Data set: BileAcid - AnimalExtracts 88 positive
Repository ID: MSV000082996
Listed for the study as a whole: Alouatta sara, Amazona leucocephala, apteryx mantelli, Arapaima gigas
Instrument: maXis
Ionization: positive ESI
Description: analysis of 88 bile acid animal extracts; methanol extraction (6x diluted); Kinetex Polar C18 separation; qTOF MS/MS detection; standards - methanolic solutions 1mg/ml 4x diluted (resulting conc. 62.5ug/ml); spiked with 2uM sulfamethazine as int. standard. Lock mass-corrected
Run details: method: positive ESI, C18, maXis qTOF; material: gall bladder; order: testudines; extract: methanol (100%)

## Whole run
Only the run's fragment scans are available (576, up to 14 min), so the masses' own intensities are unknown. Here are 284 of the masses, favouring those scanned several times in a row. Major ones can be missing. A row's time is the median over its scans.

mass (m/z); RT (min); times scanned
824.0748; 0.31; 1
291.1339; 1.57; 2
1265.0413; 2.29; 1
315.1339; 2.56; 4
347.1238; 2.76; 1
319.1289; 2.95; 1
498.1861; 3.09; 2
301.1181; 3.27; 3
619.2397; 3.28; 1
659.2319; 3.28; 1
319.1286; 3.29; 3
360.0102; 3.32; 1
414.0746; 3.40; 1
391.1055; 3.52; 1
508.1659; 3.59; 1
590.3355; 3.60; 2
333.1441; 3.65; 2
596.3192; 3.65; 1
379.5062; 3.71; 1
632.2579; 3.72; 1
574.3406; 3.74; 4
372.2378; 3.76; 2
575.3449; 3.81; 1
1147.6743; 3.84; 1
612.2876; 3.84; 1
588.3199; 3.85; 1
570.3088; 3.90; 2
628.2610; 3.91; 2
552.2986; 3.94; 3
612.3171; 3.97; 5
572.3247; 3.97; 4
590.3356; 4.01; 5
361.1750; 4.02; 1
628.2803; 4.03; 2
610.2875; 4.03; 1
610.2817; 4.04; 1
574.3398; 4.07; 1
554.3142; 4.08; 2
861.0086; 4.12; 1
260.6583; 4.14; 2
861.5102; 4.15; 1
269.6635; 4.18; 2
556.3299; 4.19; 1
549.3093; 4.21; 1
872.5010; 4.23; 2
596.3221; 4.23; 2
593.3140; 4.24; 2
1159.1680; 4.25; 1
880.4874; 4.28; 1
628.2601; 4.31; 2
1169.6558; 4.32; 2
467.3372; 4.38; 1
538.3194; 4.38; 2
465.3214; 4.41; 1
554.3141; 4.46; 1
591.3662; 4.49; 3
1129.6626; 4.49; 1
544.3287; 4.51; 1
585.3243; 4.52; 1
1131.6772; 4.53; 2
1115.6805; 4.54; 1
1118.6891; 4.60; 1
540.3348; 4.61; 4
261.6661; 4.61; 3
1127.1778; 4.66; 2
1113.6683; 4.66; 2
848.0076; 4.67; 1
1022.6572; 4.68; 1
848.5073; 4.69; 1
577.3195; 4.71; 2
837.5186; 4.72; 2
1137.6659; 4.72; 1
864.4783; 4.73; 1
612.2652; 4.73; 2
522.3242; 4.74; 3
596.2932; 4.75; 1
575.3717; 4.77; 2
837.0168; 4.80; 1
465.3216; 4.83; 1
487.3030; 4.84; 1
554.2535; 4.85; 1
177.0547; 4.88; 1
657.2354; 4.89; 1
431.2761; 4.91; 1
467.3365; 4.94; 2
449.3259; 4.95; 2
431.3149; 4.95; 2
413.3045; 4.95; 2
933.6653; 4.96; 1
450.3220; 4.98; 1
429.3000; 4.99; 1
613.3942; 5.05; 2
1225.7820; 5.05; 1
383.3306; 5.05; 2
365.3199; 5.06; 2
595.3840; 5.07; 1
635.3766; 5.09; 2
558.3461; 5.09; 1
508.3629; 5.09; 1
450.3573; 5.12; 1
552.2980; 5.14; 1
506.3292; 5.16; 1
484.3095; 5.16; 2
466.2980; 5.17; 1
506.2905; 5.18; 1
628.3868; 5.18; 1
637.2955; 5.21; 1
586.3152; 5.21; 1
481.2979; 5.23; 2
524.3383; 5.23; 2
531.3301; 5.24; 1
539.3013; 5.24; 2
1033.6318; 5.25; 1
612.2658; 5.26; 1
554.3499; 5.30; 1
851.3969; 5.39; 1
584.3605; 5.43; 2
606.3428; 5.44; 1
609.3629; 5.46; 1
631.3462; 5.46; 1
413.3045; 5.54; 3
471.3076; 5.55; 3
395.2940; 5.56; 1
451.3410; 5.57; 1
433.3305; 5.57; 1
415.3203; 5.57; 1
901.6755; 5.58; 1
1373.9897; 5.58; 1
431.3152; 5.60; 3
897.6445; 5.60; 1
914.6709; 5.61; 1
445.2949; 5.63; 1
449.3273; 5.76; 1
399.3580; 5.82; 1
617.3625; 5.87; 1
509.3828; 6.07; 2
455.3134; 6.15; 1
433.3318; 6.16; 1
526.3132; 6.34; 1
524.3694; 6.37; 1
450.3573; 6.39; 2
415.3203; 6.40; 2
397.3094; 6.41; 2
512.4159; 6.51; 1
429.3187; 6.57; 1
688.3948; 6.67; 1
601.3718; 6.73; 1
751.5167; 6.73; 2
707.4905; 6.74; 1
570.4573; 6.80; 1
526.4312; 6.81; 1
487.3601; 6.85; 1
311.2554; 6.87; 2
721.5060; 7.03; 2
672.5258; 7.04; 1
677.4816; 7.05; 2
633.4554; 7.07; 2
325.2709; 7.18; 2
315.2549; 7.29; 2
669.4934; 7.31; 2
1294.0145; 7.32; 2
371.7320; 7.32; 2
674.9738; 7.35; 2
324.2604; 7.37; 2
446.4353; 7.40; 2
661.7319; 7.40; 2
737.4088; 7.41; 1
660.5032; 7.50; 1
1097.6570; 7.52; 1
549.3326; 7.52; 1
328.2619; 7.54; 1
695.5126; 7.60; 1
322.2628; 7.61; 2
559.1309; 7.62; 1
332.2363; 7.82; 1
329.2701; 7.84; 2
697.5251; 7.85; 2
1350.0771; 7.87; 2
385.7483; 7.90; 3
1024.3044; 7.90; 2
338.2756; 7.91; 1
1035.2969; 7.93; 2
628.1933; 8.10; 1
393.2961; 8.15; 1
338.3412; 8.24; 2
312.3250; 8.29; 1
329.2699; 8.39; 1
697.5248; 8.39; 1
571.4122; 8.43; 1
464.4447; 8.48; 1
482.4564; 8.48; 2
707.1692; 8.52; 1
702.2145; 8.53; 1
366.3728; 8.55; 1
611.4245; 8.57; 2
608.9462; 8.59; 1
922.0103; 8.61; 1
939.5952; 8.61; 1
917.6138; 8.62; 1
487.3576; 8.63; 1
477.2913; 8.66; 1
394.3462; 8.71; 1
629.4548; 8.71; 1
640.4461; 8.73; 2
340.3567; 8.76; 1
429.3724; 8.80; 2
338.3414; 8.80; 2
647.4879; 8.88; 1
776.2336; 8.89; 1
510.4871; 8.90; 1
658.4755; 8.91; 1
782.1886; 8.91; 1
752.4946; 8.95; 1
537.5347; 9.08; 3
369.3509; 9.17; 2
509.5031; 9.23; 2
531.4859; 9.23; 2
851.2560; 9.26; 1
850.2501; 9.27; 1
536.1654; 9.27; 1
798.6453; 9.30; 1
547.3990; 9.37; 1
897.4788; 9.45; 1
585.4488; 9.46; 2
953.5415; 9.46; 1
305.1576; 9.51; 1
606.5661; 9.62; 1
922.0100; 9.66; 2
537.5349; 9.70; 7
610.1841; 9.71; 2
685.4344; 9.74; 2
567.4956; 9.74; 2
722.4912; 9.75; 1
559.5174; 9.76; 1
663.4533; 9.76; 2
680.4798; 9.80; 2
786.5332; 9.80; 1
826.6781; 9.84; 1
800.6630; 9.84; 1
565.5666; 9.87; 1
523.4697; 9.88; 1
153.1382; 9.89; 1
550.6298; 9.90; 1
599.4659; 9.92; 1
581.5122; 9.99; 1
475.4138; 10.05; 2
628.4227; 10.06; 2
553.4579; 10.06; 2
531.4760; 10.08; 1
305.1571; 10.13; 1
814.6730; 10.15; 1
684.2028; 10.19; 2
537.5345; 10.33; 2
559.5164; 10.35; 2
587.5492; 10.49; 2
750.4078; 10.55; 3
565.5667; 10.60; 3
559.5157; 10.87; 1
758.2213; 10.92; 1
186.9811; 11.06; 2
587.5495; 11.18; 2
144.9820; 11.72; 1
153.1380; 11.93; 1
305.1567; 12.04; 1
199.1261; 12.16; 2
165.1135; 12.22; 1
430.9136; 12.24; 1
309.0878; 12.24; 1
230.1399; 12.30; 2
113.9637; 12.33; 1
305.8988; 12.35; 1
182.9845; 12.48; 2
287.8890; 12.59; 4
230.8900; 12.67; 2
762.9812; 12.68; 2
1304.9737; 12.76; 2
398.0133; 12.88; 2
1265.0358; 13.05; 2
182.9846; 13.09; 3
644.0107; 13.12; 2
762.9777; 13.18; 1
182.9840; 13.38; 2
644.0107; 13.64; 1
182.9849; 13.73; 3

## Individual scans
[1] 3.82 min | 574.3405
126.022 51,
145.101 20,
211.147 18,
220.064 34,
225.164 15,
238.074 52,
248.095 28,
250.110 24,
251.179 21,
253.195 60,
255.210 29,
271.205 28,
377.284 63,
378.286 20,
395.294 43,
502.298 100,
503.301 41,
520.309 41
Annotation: C29H51NO8S, [M+H]+: CC(CCC(O)C(C)C(=O)NCCS(=O)(=O)O)C1CCC2C3C(O)CC4CC(O)CCC4(C)C3CC(O)C12C or an isomer (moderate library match).
Fragment ions: 520.309: C29H46NO5S+ | 502.298: C29H44NO4S+ | 395.294: C27H39O2+ | 377.284: C27H37O+ | 255.210: C19H27+ | 253.195: C19H25+ | 250.110: C10H20NO4S+ | 248.095: C10H18NO4S+ | 225.164: C17H21+ | 211.147: C16H19+ | 145.101: C11H13+ | 126.022: C2H8NO3S+

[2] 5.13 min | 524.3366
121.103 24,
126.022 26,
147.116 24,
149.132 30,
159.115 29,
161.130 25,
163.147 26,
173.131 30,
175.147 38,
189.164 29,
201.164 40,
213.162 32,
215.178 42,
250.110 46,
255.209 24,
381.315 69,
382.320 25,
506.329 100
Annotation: [M+H-H2O]+ of C29H51NO6S; a weak lead is 3alpha,7alpha-dihydroxy-5beta-cholestan-26-oyl taurine, CC(CCCC(C)C1CCC2C3C(O)CC4CC(O)CCC4(C)C3CCC12C)C(=O)NCCS(=O)(=O)O or something close to it. Likely class: Steroids and steroid derivatives.
Chance of each structure for C29H51NO6S [M+H-H2O]+: 0.41 3alpha,7alpha-dihydroxy-5beta-cholestan-26-oyl taurine, CC(CCCC(C)C1CCC2C3C(O)CC4CC(O)CCC4(C)C3CCC12C)C(=O)NCCS(=O)(=O)O | 0.59 something else
Fragment ions: 506.329: C29H48NO4S+ | 381.315: C27H41O+ | 255.209: C19H27+ | 250.110: C10H20NO4S+ | 201.164: C15H21+ | 189.164: C14H21+ | 173.131: C13H17+ | 163.147: C12H19+ | 149.132: C11H17+ | 147.116: C11H15+ | 126.022: C2H8NO3S+

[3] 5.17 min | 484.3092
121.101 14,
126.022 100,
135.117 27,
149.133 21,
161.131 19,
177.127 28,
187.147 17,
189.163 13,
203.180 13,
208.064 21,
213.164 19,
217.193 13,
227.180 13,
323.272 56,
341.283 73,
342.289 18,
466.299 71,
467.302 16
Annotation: [M+H]+ of Taurolithocholic acid (C26H45NO5S); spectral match. C1CC2C(CCC3(C)C(C(C)CCC(=O)NCCS(=O)(=O)O)CCC23)C2(C)CCC(O)CC12.
Fragment ions: 466.299: C26H44NO4S+ | 341.283: C24H37O+ | 323.272: C24H35+ | 227.180: C17H23+ | 213.164: C16H21+ | 208.064: C7H14NO4S+ from *C(C)CCC(=O)NCCS(=O)(=O)O | 203.180: C15H23+ | 189.163: C14H21+ | 187.147: C14H19+ | 177.127: C12H17O+ | 149.133: C11H17+ | 135.117: C10H15+ | 126.022: C2H8NO3S+ | 121.101: C9H13+

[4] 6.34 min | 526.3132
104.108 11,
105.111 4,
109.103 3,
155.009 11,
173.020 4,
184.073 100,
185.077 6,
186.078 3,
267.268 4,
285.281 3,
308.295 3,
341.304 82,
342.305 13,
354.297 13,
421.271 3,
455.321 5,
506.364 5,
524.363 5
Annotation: A weak lead: LPS 18:0, C24H48NO9P, [M+H]+.
Fragment ions: 341.304: C21H41O3+ | 184.073: C5H15NO4P+ | 173.020: C3H10O6P+

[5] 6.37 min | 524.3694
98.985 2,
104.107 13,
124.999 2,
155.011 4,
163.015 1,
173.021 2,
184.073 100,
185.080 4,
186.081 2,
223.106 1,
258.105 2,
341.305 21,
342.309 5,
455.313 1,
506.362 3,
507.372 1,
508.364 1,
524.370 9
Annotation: lysophosphatidylcholine; LPC 18:0; C26H54NO7P; [M+H]+. The spectrum gives chain length, not branching or attachment site.
Fragment ions: 524.370: C26H55NO7P+ (precursor) | 341.305: C21H41O3+ | 184.073: C5H15NO4P+ | 104.107: C5H14NO+

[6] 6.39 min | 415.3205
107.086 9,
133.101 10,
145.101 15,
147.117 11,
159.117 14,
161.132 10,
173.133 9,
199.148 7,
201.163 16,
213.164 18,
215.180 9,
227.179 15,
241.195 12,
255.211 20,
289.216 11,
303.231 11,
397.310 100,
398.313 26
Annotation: [M+H-2H2O]+, C27H46O5, CC(CCCC(C)C1CCC2C3C(O)CC4CC(O)CCC4(C)C3CC(O)C12C)C(=O)O, trihydroxycholestanoic acid [level 2].
Fragment ions: 397.310: C27H41O2+ | 303.231: C20H31O2+ | 289.216: C19H29O2+ | 241.195: C18H25+ | 227.179: C17H23+ | 215.180: C16H23+ | 213.164: C16H21+ | 201.163: C15H21+ | 199.148: C15H19+ | 173.133: C13H17+ | 161.132: C12H17+ | 159.117: C12H15+ | 147.117: C11H15+ | 145.101: C11H13+ | 133.101: C10H13+ | 107.086: C8H11+

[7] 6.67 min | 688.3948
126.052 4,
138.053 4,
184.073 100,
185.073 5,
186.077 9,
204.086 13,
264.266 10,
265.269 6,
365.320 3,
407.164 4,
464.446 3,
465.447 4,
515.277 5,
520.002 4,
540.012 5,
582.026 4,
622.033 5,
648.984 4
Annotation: Lipid: PC 30:9 (C38H58NO8P, [M+H]+). Only the total of carbons and double bonds is known.
Fragment ions: 515.277: C26H44O8P+ | 204.086: C8H14NO5+ | 184.073: C5H15NO4P+

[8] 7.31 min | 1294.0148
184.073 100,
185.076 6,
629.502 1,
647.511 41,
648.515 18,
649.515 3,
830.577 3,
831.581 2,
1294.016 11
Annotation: Probably SM 30:1;O2, C35H71N2O6P, as [2M+H]+. Another ion of the same compound would help confirm this.
Fragment ions: 1294.016: C70H143N4O12P2+ (precursor) | 184.073: C5H15NO4P+

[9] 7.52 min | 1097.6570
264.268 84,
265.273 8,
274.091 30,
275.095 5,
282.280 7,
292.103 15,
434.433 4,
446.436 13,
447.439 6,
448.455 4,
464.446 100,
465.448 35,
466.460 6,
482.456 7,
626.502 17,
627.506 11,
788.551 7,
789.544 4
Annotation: [M+H]+ of C53H96N2O21; a weak lead is GM3 d18:1/12:0, CCCCCCCCCCCCCC=CC(O)C(COC1OC(CO)C(OC2OC(CO)C(O)C(OC3(C(=O)O)CC(O)C(NC(C)=O)C(C(O)C(O)CO)O3)C2O)C(O)C1O)NC(=O)CCCCCCCCCCC or something close to it.
Chance of each structure for C53H96N2O21 [M+H]+: 0.40 GM3 d18:1/12:0, CCCCCCCCCCCCCC=CC(O)C(COC1OC(CO)C(OC2OC(CO)C(O)C(OC3(C(=O)O)CC(O)C(NC(C)=O)C(C(O)C(O)CO)O3)C2O)C(O)C1O)NC(=O)CCCCCCCCCCC | 0.60 something else
Fragment ions: 788.551: C42H78NO12+ | 626.502: C39H66N2O4+• | 482.456: C30H60NO3+ | 466.460: C30H60NO2+ | 464.446: C30H58NO2+ | 446.436: C30H56NO+ | 274.091: C11H16NO7+ | 264.268: C18H34N+

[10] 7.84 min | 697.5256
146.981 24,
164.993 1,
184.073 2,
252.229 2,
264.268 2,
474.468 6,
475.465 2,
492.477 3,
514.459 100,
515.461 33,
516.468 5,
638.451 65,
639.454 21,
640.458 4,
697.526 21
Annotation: Lipid SM 32:1;O2 (C37H75N2O6P, [M+Na]+); chains and positions are not fixed.
Fragment ions: 697.526: C37H75N2NaO6P+ (precursor) | 638.451: C34H66NNaO6P+ | 146.981: C2H5NaO4P+

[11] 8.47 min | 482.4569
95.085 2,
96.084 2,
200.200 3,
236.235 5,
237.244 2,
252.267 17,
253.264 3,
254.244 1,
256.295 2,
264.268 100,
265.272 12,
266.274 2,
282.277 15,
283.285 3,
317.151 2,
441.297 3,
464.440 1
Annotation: [M+H]+ of Cer 18:1;O2/12:0, C30H59NO3 (rule-based lipid annotation).
Fragment ions: 264.268: C18H34N+ | 252.267: C17H34N+

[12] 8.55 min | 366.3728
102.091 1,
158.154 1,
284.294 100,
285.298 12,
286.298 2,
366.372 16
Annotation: [M+H]+ of C24H47NO; probably N-cyclohexyloctadecanamide, CCCCCCCCCCCCCCCCCC(=O)NC1CCCCC1 or a near isomer.
Fragment ions: 366.372: C24H48NO+ (precursor) | 284.294: C18H38NO+

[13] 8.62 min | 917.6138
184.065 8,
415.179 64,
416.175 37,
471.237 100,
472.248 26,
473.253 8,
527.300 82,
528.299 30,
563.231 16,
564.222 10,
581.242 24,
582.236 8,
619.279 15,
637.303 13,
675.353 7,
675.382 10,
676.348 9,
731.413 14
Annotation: Tentatively CC(C)(C)c1cc(CCC(=O)OCC(CO)(COC(=O)CCc2cc(C(C)(C)C)c(O)c(C(C)(C)C)c2)COC(=O)CCc2cc(C(C)(C)C)c(O)c(C(C)(C)C)c2)cc(C(C)(C)C)c1O (C56H84O10, [M+H]+). This scan alone may not settle the call.
Chance of each structure for C56H84O10 [M+H]+: 0.68 CC(C)(C)c1cc(CCC(=O)OCC(CO)(COC(=O)CCc2cc(C(C)(C)C)c(O)c(C(C)(C)C)c2)COC(=O)CCc2cc(C(C)(C)C)c(O)c(C(C)(C)C)c2)cc(C(C)(C)C)c1O | 0.32 something else
Fragment ions: 731.413: C44H59O9+ | 675.353: C40H51O9+ | 527.300: C31H43O7+ | 471.237: C27H35O7+ | 416.175: C30H24O2+•

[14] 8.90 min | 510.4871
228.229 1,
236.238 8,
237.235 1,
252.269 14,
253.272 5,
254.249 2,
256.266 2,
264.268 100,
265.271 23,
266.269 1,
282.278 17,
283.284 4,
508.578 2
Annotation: [M+H]+ of Cer 18:1;O2/14:0, C32H63NO3 (rule-based lipid annotation).
Fragment ions: 282.278: C18H36NO+ | 264.268: C18H34N+ | 252.269: C17H34N+

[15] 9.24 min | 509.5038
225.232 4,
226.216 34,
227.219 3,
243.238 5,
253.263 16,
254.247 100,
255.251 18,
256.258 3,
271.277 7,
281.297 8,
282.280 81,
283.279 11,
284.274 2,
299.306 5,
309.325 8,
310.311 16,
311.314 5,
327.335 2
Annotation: [M+H]+ of C32H64N2O2; a weak lead is N-[2-(tetradecanoylamino)ethyl]hexadecanamide, CCCCCCCCCCCCCCCC(=O)NCCNC(=O)CCCCCCCCCCCCC or something close to it.
Fragment ions: 310.311: C20H40NO+ | 309.325: C20H41N2+ | 299.306: C18H39N2O+ | 254.247: C16H32NO+ | 253.263: C16H33N2+ | 226.216: C14H28NO+

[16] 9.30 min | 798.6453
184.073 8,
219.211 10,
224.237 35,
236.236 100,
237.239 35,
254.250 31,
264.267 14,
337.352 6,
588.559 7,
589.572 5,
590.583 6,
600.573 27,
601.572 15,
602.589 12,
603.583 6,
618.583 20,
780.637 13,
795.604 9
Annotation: A weak lead: HexCer 40:2;O3, C46H87NO9, [M+H]+.

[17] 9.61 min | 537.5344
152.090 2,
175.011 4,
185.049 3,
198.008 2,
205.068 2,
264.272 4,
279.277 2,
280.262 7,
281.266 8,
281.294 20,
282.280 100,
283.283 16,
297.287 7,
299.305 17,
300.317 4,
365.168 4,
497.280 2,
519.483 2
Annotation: Ion C34H69N2O2+, likely [M+H]+ of C34H68N2O2; structure open. This scan alone may not settle the call.
Chance of each structure for C34H68N2O2 [M+H]+: 0.36 N-[2-(hexadecanoylamino)ethyl]hexadecanamide, CCCCCCCCCCCCCCCC(=O)NCCNC(=O)CCCCCCCCCCCCCCC | 0.64 something else
Fragment ions: 299.305: C18H39N2O+ | 282.280: C18H36NO+ | 281.294: C18H37N2+ | 280.262: C18H34NO+

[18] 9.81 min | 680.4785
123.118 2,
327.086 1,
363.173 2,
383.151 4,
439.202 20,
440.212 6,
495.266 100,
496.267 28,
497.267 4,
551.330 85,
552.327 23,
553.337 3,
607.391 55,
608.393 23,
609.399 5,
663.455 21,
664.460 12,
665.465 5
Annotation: [M+NH4]+ of C42H63O4P, probably Tris(2,4-di-tert-butylphenyl)phosphate, CC(C)(C)c1ccc(OP(=O)(Oc2ccc(C(C)(C)C)cc2C(C)(C)C)Oc2ccc(C(C)(C)C)cc2C(C)(C)C)c(C(C)(C)C)c1. Likely class: Organic phosphoric acids and derivatives.
Chance of each structure for C42H63O4P [M+NH4]+: 0.80 Tris(2,4-di-tert-butylphenyl)phosphate, CC(C)(C)c1ccc(OP(=O)(Oc2ccc(C(C)(C)C)cc2C(C)(C)C)Oc2ccc(C(C)(C)C)cc2C(C)(C)C)c(C(C)(C)C)c1 | 0.20 something else
Fragment ions: 664.460: C42H65O4P+• | 663.455: C42H64O4P+ | 607.391: C38H56O4P+ | 495.266: C30H40O4P+ | 439.202: C26H32O4P+

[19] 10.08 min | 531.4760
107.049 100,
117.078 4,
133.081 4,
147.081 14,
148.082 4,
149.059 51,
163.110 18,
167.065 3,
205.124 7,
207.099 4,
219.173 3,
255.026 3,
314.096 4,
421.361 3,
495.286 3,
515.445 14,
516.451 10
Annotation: [M+H]+ of C35H62O3; probably Irganox 1076, CCCCCCCCCCCCCCCCCCOC(=O)CCc1cc(C(C)(C)C)c(O)c(C(C)(C)C)c1 or a near isomer. This scan alone may not settle the call.
Chance of each structure for C35H62O3 [M+H]+: 0.24 Irganox 1076, CCCCCCCCCCCCCCCCCCOC(=O)CCc1cc(C(C)(C)C)c(O)c(C(C)(C)C)c1 | 0.07 docosyl 3-(3-tert-butyl-4-hydroxyphenyl)propanoate, CCCCCCCCCCCCCCCCCCCCCCOC(=O)CCc1ccc(O)c(C(C)(C)C)c1 | 0.05 octadecyl 3-(2,3-ditert-butyl-4-hydroxyphenyl)propanoate, CCCCCCCCCCCCCCCCCCOC(=O)CCc1ccc(O)c(C(C)(C)C)c1C(C)(C)C | 0.04 hexacosyl 3-(4-hydroxyphenyl)propanoate, CCCCCCCCCCCCCCCCCCCCCCCCCCOC(=O)CCc1ccc(O)cc1 | 0.04 octadecyl 3-(2,6-ditert-butyl-4-hydroxyphenyl)propanoate, CCCCCCCCCCCCCCCCCCOC(=O)CCc1c(C(C)(C)C)cc(O)cc1C(C)(C)C | 0.56 something else
Fragment ions: 515.445: C34H59O3+ | 163.110: C11H15O+ | 149.059: C9H9O2+ | 147.081: C10H11O+ | 107.049: C7H7O+

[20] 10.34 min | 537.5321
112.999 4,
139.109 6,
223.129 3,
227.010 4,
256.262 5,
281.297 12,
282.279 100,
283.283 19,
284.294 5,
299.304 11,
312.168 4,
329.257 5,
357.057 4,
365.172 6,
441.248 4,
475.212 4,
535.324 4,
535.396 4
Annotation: [M+H]+ of C34H68N2O2; a weak lead is N-[2-(hexadecanoylamino)ethyl]hexadecanamide, CCCCCCCCCCCCCCCC(=O)NCCNC(=O)CCCCCCCCCCCCCCC or something close to it. This scan alone may not settle the call.
Fragment ions: 299.304: C18H39N2O+ | 284.294: C18H38NO+ | 282.279: C18H36NO+ | 256.262: C16H34NO+

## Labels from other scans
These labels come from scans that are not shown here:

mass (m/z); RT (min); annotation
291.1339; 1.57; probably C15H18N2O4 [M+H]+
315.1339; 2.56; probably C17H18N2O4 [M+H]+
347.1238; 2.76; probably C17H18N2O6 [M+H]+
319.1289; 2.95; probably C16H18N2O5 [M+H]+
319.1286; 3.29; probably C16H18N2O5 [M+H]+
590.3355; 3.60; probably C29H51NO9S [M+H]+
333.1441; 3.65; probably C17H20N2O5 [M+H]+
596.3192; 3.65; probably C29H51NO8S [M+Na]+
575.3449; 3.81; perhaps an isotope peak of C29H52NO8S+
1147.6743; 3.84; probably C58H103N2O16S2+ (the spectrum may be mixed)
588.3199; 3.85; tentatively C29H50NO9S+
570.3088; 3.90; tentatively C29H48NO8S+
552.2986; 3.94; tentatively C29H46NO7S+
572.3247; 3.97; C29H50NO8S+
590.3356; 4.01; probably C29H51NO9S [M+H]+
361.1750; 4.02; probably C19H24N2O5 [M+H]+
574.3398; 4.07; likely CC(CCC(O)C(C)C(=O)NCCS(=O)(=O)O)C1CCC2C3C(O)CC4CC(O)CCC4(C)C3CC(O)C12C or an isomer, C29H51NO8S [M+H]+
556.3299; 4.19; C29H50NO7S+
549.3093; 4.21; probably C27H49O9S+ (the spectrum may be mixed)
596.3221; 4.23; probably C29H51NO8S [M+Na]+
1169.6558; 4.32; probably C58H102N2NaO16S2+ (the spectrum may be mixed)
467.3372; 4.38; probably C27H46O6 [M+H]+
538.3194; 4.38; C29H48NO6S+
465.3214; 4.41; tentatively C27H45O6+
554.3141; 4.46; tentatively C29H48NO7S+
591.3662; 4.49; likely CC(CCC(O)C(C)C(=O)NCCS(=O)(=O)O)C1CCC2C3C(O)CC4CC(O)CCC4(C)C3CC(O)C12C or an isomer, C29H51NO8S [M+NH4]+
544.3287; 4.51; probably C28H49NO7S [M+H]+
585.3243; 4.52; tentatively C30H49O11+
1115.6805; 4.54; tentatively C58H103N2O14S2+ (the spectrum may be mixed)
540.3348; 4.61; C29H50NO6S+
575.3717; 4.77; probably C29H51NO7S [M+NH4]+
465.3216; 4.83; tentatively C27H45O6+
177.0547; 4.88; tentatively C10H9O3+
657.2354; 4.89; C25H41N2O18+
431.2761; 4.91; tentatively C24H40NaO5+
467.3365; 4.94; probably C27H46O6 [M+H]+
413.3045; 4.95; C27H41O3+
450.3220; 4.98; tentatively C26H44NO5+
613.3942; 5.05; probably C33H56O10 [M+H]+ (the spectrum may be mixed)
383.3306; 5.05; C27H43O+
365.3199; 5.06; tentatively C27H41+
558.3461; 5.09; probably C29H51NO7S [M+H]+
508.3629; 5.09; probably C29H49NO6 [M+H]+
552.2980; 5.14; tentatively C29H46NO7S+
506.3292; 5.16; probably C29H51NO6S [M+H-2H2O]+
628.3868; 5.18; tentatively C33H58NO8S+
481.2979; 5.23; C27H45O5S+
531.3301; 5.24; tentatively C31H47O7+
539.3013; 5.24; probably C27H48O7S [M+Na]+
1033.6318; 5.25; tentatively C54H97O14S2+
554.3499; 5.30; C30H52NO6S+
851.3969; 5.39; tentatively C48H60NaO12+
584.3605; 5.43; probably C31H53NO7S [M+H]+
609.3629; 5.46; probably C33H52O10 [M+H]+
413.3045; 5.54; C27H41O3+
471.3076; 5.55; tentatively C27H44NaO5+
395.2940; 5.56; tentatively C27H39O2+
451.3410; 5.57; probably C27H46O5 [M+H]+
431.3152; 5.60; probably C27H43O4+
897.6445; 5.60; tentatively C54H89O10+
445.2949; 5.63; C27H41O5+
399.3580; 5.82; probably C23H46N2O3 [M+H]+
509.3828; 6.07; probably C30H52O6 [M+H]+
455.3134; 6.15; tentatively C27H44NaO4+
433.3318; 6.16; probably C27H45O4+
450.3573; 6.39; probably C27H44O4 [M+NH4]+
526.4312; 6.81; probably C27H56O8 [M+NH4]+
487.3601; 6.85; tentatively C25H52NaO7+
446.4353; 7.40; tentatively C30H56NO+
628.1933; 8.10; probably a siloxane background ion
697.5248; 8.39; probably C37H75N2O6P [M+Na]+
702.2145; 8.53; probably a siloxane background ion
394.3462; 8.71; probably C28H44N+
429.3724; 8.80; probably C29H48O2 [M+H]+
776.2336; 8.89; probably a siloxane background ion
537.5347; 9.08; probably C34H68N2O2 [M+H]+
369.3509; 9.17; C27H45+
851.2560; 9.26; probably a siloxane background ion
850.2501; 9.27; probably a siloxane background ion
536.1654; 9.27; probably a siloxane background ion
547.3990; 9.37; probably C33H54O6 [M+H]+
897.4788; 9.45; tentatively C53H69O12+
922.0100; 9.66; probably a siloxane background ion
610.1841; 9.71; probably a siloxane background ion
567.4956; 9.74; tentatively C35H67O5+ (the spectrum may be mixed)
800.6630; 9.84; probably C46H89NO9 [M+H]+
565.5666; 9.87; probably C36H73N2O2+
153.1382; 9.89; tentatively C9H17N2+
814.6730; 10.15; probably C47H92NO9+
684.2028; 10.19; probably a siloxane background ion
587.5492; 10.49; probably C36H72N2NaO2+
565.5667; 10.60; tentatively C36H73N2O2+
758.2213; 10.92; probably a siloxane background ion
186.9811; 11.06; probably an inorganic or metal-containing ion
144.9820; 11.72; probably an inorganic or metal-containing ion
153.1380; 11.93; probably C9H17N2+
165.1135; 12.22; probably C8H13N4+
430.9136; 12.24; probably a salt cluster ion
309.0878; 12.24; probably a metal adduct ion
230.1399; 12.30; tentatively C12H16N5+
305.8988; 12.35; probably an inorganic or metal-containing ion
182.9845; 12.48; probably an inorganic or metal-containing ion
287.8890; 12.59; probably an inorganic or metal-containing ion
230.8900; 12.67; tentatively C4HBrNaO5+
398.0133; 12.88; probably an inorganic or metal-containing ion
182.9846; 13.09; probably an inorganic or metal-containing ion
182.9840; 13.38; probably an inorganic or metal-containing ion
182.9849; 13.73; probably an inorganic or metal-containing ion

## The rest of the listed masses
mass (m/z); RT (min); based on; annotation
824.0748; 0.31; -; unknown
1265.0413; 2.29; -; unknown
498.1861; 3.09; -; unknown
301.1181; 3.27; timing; probably [M+H-H2O]+ of the molecule that gives 319.1286 (C16H18N2O5)
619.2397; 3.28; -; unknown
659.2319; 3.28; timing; probably [2M+Na]+ of the molecule that gives 319.1286 (C16H18N2O5)
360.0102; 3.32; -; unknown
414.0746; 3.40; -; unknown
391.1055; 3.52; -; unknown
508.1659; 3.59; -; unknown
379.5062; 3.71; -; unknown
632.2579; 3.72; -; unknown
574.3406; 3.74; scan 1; tentatively CC(CCC(O)C(C)C(=O)NCCS(=O)(=O)O)C1CCC2C3C(O)CC4CC(O)CCC4(C)C3CC(O)C12C or an isomer, C29H51NO8S [M+H]+
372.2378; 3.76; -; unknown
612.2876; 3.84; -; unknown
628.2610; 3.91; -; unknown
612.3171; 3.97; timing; probably [M+Na]+ of the molecule that gives 590.3356 (C29H51NO9S)
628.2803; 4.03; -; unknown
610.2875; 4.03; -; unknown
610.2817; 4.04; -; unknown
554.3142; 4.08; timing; probably [M+H-2H2O]+ of the molecule that gives 590.3356 (C29H51NO9S)
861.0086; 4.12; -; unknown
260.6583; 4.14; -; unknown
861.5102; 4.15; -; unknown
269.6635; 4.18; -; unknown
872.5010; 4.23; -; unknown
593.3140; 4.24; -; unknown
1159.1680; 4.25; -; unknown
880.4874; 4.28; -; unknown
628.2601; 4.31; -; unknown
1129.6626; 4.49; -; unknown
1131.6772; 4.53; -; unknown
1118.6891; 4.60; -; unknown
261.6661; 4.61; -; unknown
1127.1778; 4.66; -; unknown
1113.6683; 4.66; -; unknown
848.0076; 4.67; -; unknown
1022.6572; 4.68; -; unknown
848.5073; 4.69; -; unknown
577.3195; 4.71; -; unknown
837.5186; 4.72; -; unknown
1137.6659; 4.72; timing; probably [2M+Na]+ of the molecule that gives 575.3717 (C29H51NO7S)
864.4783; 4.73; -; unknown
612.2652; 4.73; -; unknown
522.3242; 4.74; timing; probably [M+H-2H2O]+ of the molecule that gives 575.3717 (C29H51NO7S)
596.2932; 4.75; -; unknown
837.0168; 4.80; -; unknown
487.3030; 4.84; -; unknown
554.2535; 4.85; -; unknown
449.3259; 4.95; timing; probably [M+H-H2O]+ of the molecule that gives 467.3365 (C27H46O6)
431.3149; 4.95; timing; probably [M+H-2H2O]+ of the molecule that gives 467.3365 (C27H46O6)
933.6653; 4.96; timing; probably [2M+H]+ of the molecule that gives 467.3365 (C27H46O6)
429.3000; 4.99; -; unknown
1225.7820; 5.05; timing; probably [2M+H]+ of the molecule that gives 613.3942 (C33H56O10)
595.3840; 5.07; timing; probably [M+H-H2O]+ of the molecule that gives 613.3942 (C33H56O10)
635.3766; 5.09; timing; probably [M+Na]+ of the molecule that gives 613.3942 (C33H56O10)
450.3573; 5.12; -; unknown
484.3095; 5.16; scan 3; putatively Taurolithocholic acid, C26H45NO5S [M+H]+
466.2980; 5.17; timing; probably [M+H-H2O]+ of the molecule that gives 484.3095 (putatively Taurolithocholic acid)
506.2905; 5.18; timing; probably [M+Na]+ of the molecule that gives 484.3095 (putatively Taurolithocholic acid)
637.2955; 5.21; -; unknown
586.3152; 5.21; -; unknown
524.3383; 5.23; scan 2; tentatively 3alpha,7alpha-dihydroxy-5beta-cholestan-26-oyl taurine or an isomer, C29H51NO6S [M+H-H2O]+
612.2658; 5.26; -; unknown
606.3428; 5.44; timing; probably [M+Na]+ of the molecule that gives 584.3605 (C31H53NO7S)
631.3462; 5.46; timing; probably [M+Na]+ of the molecule that gives 609.3629 (C33H52O10)
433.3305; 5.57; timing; probably [M+H-H2O]+ of the molecule that gives 451.3410 (C27H46O5)
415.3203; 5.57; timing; probably [M+H-2H2O]+ of the molecule that gives 451.3410 (C27H46O5)
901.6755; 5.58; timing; probably [2M+H]+ of the molecule that gives 451.3410 (C27H46O5)
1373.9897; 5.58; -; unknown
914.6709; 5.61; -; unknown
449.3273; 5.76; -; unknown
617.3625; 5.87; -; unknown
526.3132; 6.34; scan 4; tentatively LPS 18:0, C24H48NO9P [M+H]+
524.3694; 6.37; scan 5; LPC 18:0, C26H54NO7P [M+H]+
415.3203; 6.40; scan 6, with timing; putatively trihydroxycholestanoic acid, C27H46O5 [M+H-2H2O]+, though it may just be [M+H-H2O]+ of the molecule that gives 450.3573 (C27H44O4)
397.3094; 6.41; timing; probably [M+H-2H2O]+ of the molecule that gives 450.3573 (C27H44O4)
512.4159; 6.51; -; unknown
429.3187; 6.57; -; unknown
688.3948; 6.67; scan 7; PC 30:9, C38H58NO8P [M+H]+
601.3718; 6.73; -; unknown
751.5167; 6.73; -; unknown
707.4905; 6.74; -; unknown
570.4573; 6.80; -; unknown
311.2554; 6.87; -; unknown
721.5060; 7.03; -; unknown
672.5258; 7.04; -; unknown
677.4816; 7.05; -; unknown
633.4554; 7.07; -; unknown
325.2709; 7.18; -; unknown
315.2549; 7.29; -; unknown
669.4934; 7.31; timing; probably [M+Na]+ of the molecule that gives 1294.0145 (likely SM 30:1;O2)
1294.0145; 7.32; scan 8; likely SM 30:1;O2, C35H71N2O6P [2M+H]+
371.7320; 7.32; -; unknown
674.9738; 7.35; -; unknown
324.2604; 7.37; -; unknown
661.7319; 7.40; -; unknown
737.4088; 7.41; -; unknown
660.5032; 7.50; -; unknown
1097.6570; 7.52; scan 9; tentatively GM3 d18:1/12:0 or an isomer, C53H96N2O21 [M+H]+
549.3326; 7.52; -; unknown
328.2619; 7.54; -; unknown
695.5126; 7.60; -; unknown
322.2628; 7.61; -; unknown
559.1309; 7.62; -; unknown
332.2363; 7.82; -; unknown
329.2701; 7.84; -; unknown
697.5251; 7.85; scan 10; SM 32:1;O2, C37H75N2O6P [M+Na]+
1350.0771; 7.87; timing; probably [2M+H]+ of the molecule that gives 697.5251 (SM 32:1;O2)
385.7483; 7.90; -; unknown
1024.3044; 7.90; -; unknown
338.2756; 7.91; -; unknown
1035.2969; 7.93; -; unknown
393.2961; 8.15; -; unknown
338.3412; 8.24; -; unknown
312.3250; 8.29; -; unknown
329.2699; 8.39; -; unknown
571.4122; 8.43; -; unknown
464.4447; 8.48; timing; probably [M+H-H2O]+ of the molecule that gives 482.4564 (Cer 18:1;O2/12:0)
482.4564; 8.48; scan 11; Cer 18:1;O2/12:0, C30H59NO3 [M+H]+
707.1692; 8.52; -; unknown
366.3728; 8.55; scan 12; likely N-cyclohexyloctadecanamide or an isomer, C24H47NO [M+H]+, usually a lab contaminant
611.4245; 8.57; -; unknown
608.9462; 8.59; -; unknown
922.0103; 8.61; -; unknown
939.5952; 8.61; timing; probably [M+Na]+ of the molecule that gives 917.6138 (C56H84O10), usually a lab contaminant
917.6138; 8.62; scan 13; tentatively CC(C)(C)c1cc(CCC(=O)OCC(CO)(COC(=O)CCc2cc(C(C)(C)C)c(O)c(C(C)(C)C)c2)COC(=O)CCc2cc(C(C)(C)C)c(O)c(C(C)(C)C)c2)cc(C(C)(C)C)c1O, C56H84O10 [M+H]+, usually a lab contaminant
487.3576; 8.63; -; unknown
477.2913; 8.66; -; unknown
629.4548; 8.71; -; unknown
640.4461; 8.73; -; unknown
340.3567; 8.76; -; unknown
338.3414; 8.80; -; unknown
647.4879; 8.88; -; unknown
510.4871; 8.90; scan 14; Cer 18:1;O2/14:0, C32H63NO3 [M+H]+
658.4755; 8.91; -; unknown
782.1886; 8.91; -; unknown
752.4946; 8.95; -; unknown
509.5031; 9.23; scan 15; tentatively N-[2-(tetradecanoylamino)ethyl]hexadecanamide or an isomer, C32H64N2O2 [M+H]+, usually a lab contaminant
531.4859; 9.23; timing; probably [M+Na]+ of the molecule that gives 509.5031 (C32H64N2O2), usually a lab contaminant
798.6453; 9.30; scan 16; tentatively HexCer 40:2;O3, C46H87NO9 [M+H]+
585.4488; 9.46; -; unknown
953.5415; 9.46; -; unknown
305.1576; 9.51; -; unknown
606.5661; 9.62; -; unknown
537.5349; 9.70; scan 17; probably C34H68N2O2 [M+H]+
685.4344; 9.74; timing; probably [M+Na]+ of the molecule that gives 680.4798 (likely Tris(2,4-di-tert-butylphenyl)phosphate), usually a lab contaminant
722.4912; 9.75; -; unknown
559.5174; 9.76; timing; probably [M+Na]+ of the molecule that gives 537.5349 (C34H68N2O2)
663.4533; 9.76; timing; probably [M+H]+ of the molecule that gives 680.4798 (likely Tris(2,4-di-tert-butylphenyl)phosphate), usually a lab contaminant
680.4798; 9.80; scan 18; likely Tris(2,4-di-tert-butylphenyl)phosphate, C42H63O4P [M+NH4]+, usually a lab contaminant
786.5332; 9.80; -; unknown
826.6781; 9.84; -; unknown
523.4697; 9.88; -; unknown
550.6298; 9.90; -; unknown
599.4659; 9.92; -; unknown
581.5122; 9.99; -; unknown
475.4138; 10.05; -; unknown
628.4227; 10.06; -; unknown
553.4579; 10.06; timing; probably [M+Na]+ of the molecule that gives 531.4760 (likely Irganox 1076 or an isomer), usually a lab contaminant
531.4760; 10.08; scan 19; likely Irganox 1076 or an isomer, C35H62O3 [M+H]+, usually a lab contaminant
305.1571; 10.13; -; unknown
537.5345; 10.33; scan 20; tentatively N-[2-(hexadecanoylamino)ethyl]hexadecanamide or an isomer, C34H68N2O2 [M+H]+, usually a lab contaminant
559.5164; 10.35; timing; probably [M+Na]+ of the molecule that gives 537.5345 (tentatively N-[2-(hexadecanoylamino)ethyl]hexadecanamide or an isomer), usually a lab contaminant
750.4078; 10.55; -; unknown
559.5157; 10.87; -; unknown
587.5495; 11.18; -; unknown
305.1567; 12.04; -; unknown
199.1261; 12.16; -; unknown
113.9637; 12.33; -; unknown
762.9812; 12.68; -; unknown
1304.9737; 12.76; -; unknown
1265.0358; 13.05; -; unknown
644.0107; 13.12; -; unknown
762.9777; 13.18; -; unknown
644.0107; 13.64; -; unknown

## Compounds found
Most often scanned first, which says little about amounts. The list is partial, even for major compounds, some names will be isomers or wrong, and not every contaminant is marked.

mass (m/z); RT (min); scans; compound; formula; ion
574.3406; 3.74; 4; tentatively CC(CCC(O)C(C)C(=O)NCCS(=O)(=O)O)C1CCC2C3C(O)CC4CC(O)CCC4(C)C3CC(O)C12C or an isomer; C29H51NO8S; [M+H]+
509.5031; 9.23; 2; tentatively N-[2-(tetradecanoylamino)ethyl]hexadecanamide or an isomer, usually a lab contaminant; C32H64N2O2; [M+H]+
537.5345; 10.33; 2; tentatively N-[2-(hexadecanoylamino)ethyl]hexadecanamide or an isomer, usually a lab contaminant; C34H68N2O2; [M+H]+
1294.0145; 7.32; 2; likely SM 30:1;O2; C35H71N2O6P; [2M+H]+
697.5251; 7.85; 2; SM 32:1;O2; C37H75N2O6P; [M+Na]+
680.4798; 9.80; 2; likely Tris(2,4-di-tert-butylphenyl)phosphate, usually a lab contaminant; C42H63O4P; [M+NH4]+
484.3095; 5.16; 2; putatively Taurolithocholic acid; C26H45NO5S; [M+H]+
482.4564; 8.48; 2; Cer 18:1;O2/12:0; C30H59NO3; [M+H]+
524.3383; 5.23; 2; tentatively 3alpha,7alpha-dihydroxy-5beta-cholestan-26-oyl taurine or an isomer; C29H51NO6S; [M+H-H2O]+
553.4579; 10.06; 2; likely Irganox 1076 or an isomer, usually a lab contaminant; C35H62O3; probably [M+Na]+
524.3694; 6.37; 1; LPC 18:0; C26H54NO7P; [M+H]+
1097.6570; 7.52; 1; tentatively GM3 d18:1/12:0 or an isomer; C53H96N2O21; [M+H]+
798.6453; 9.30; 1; tentatively HexCer 40:2;O3; C46H87NO9; [M+H]+
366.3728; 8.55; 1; likely N-cyclohexyloctadecanamide or an isomer, usually a lab contaminant; C24H47NO; [M+H]+
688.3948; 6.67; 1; PC 30:9; C38H58NO8P; [M+H]+
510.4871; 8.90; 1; Cer 18:1;O2/14:0; C32H63NO3; [M+H]+
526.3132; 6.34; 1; tentatively LPS 18:0; C24H48NO9P; [M+H]+
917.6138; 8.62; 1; tentatively CC(C)(C)c1cc(CCC(=O)OCC(CO)(COC(=O)CCc2cc(C(C)(C)C)c(O)c(C(C)(C)C)c2)COC(=O)CCc2cc(C(C)(C)C)c(O)c(C(C)(C)C)c2)cc(C(C)(C)C)c1O, usually a lab contaminant; C56H84O10; [M+H]+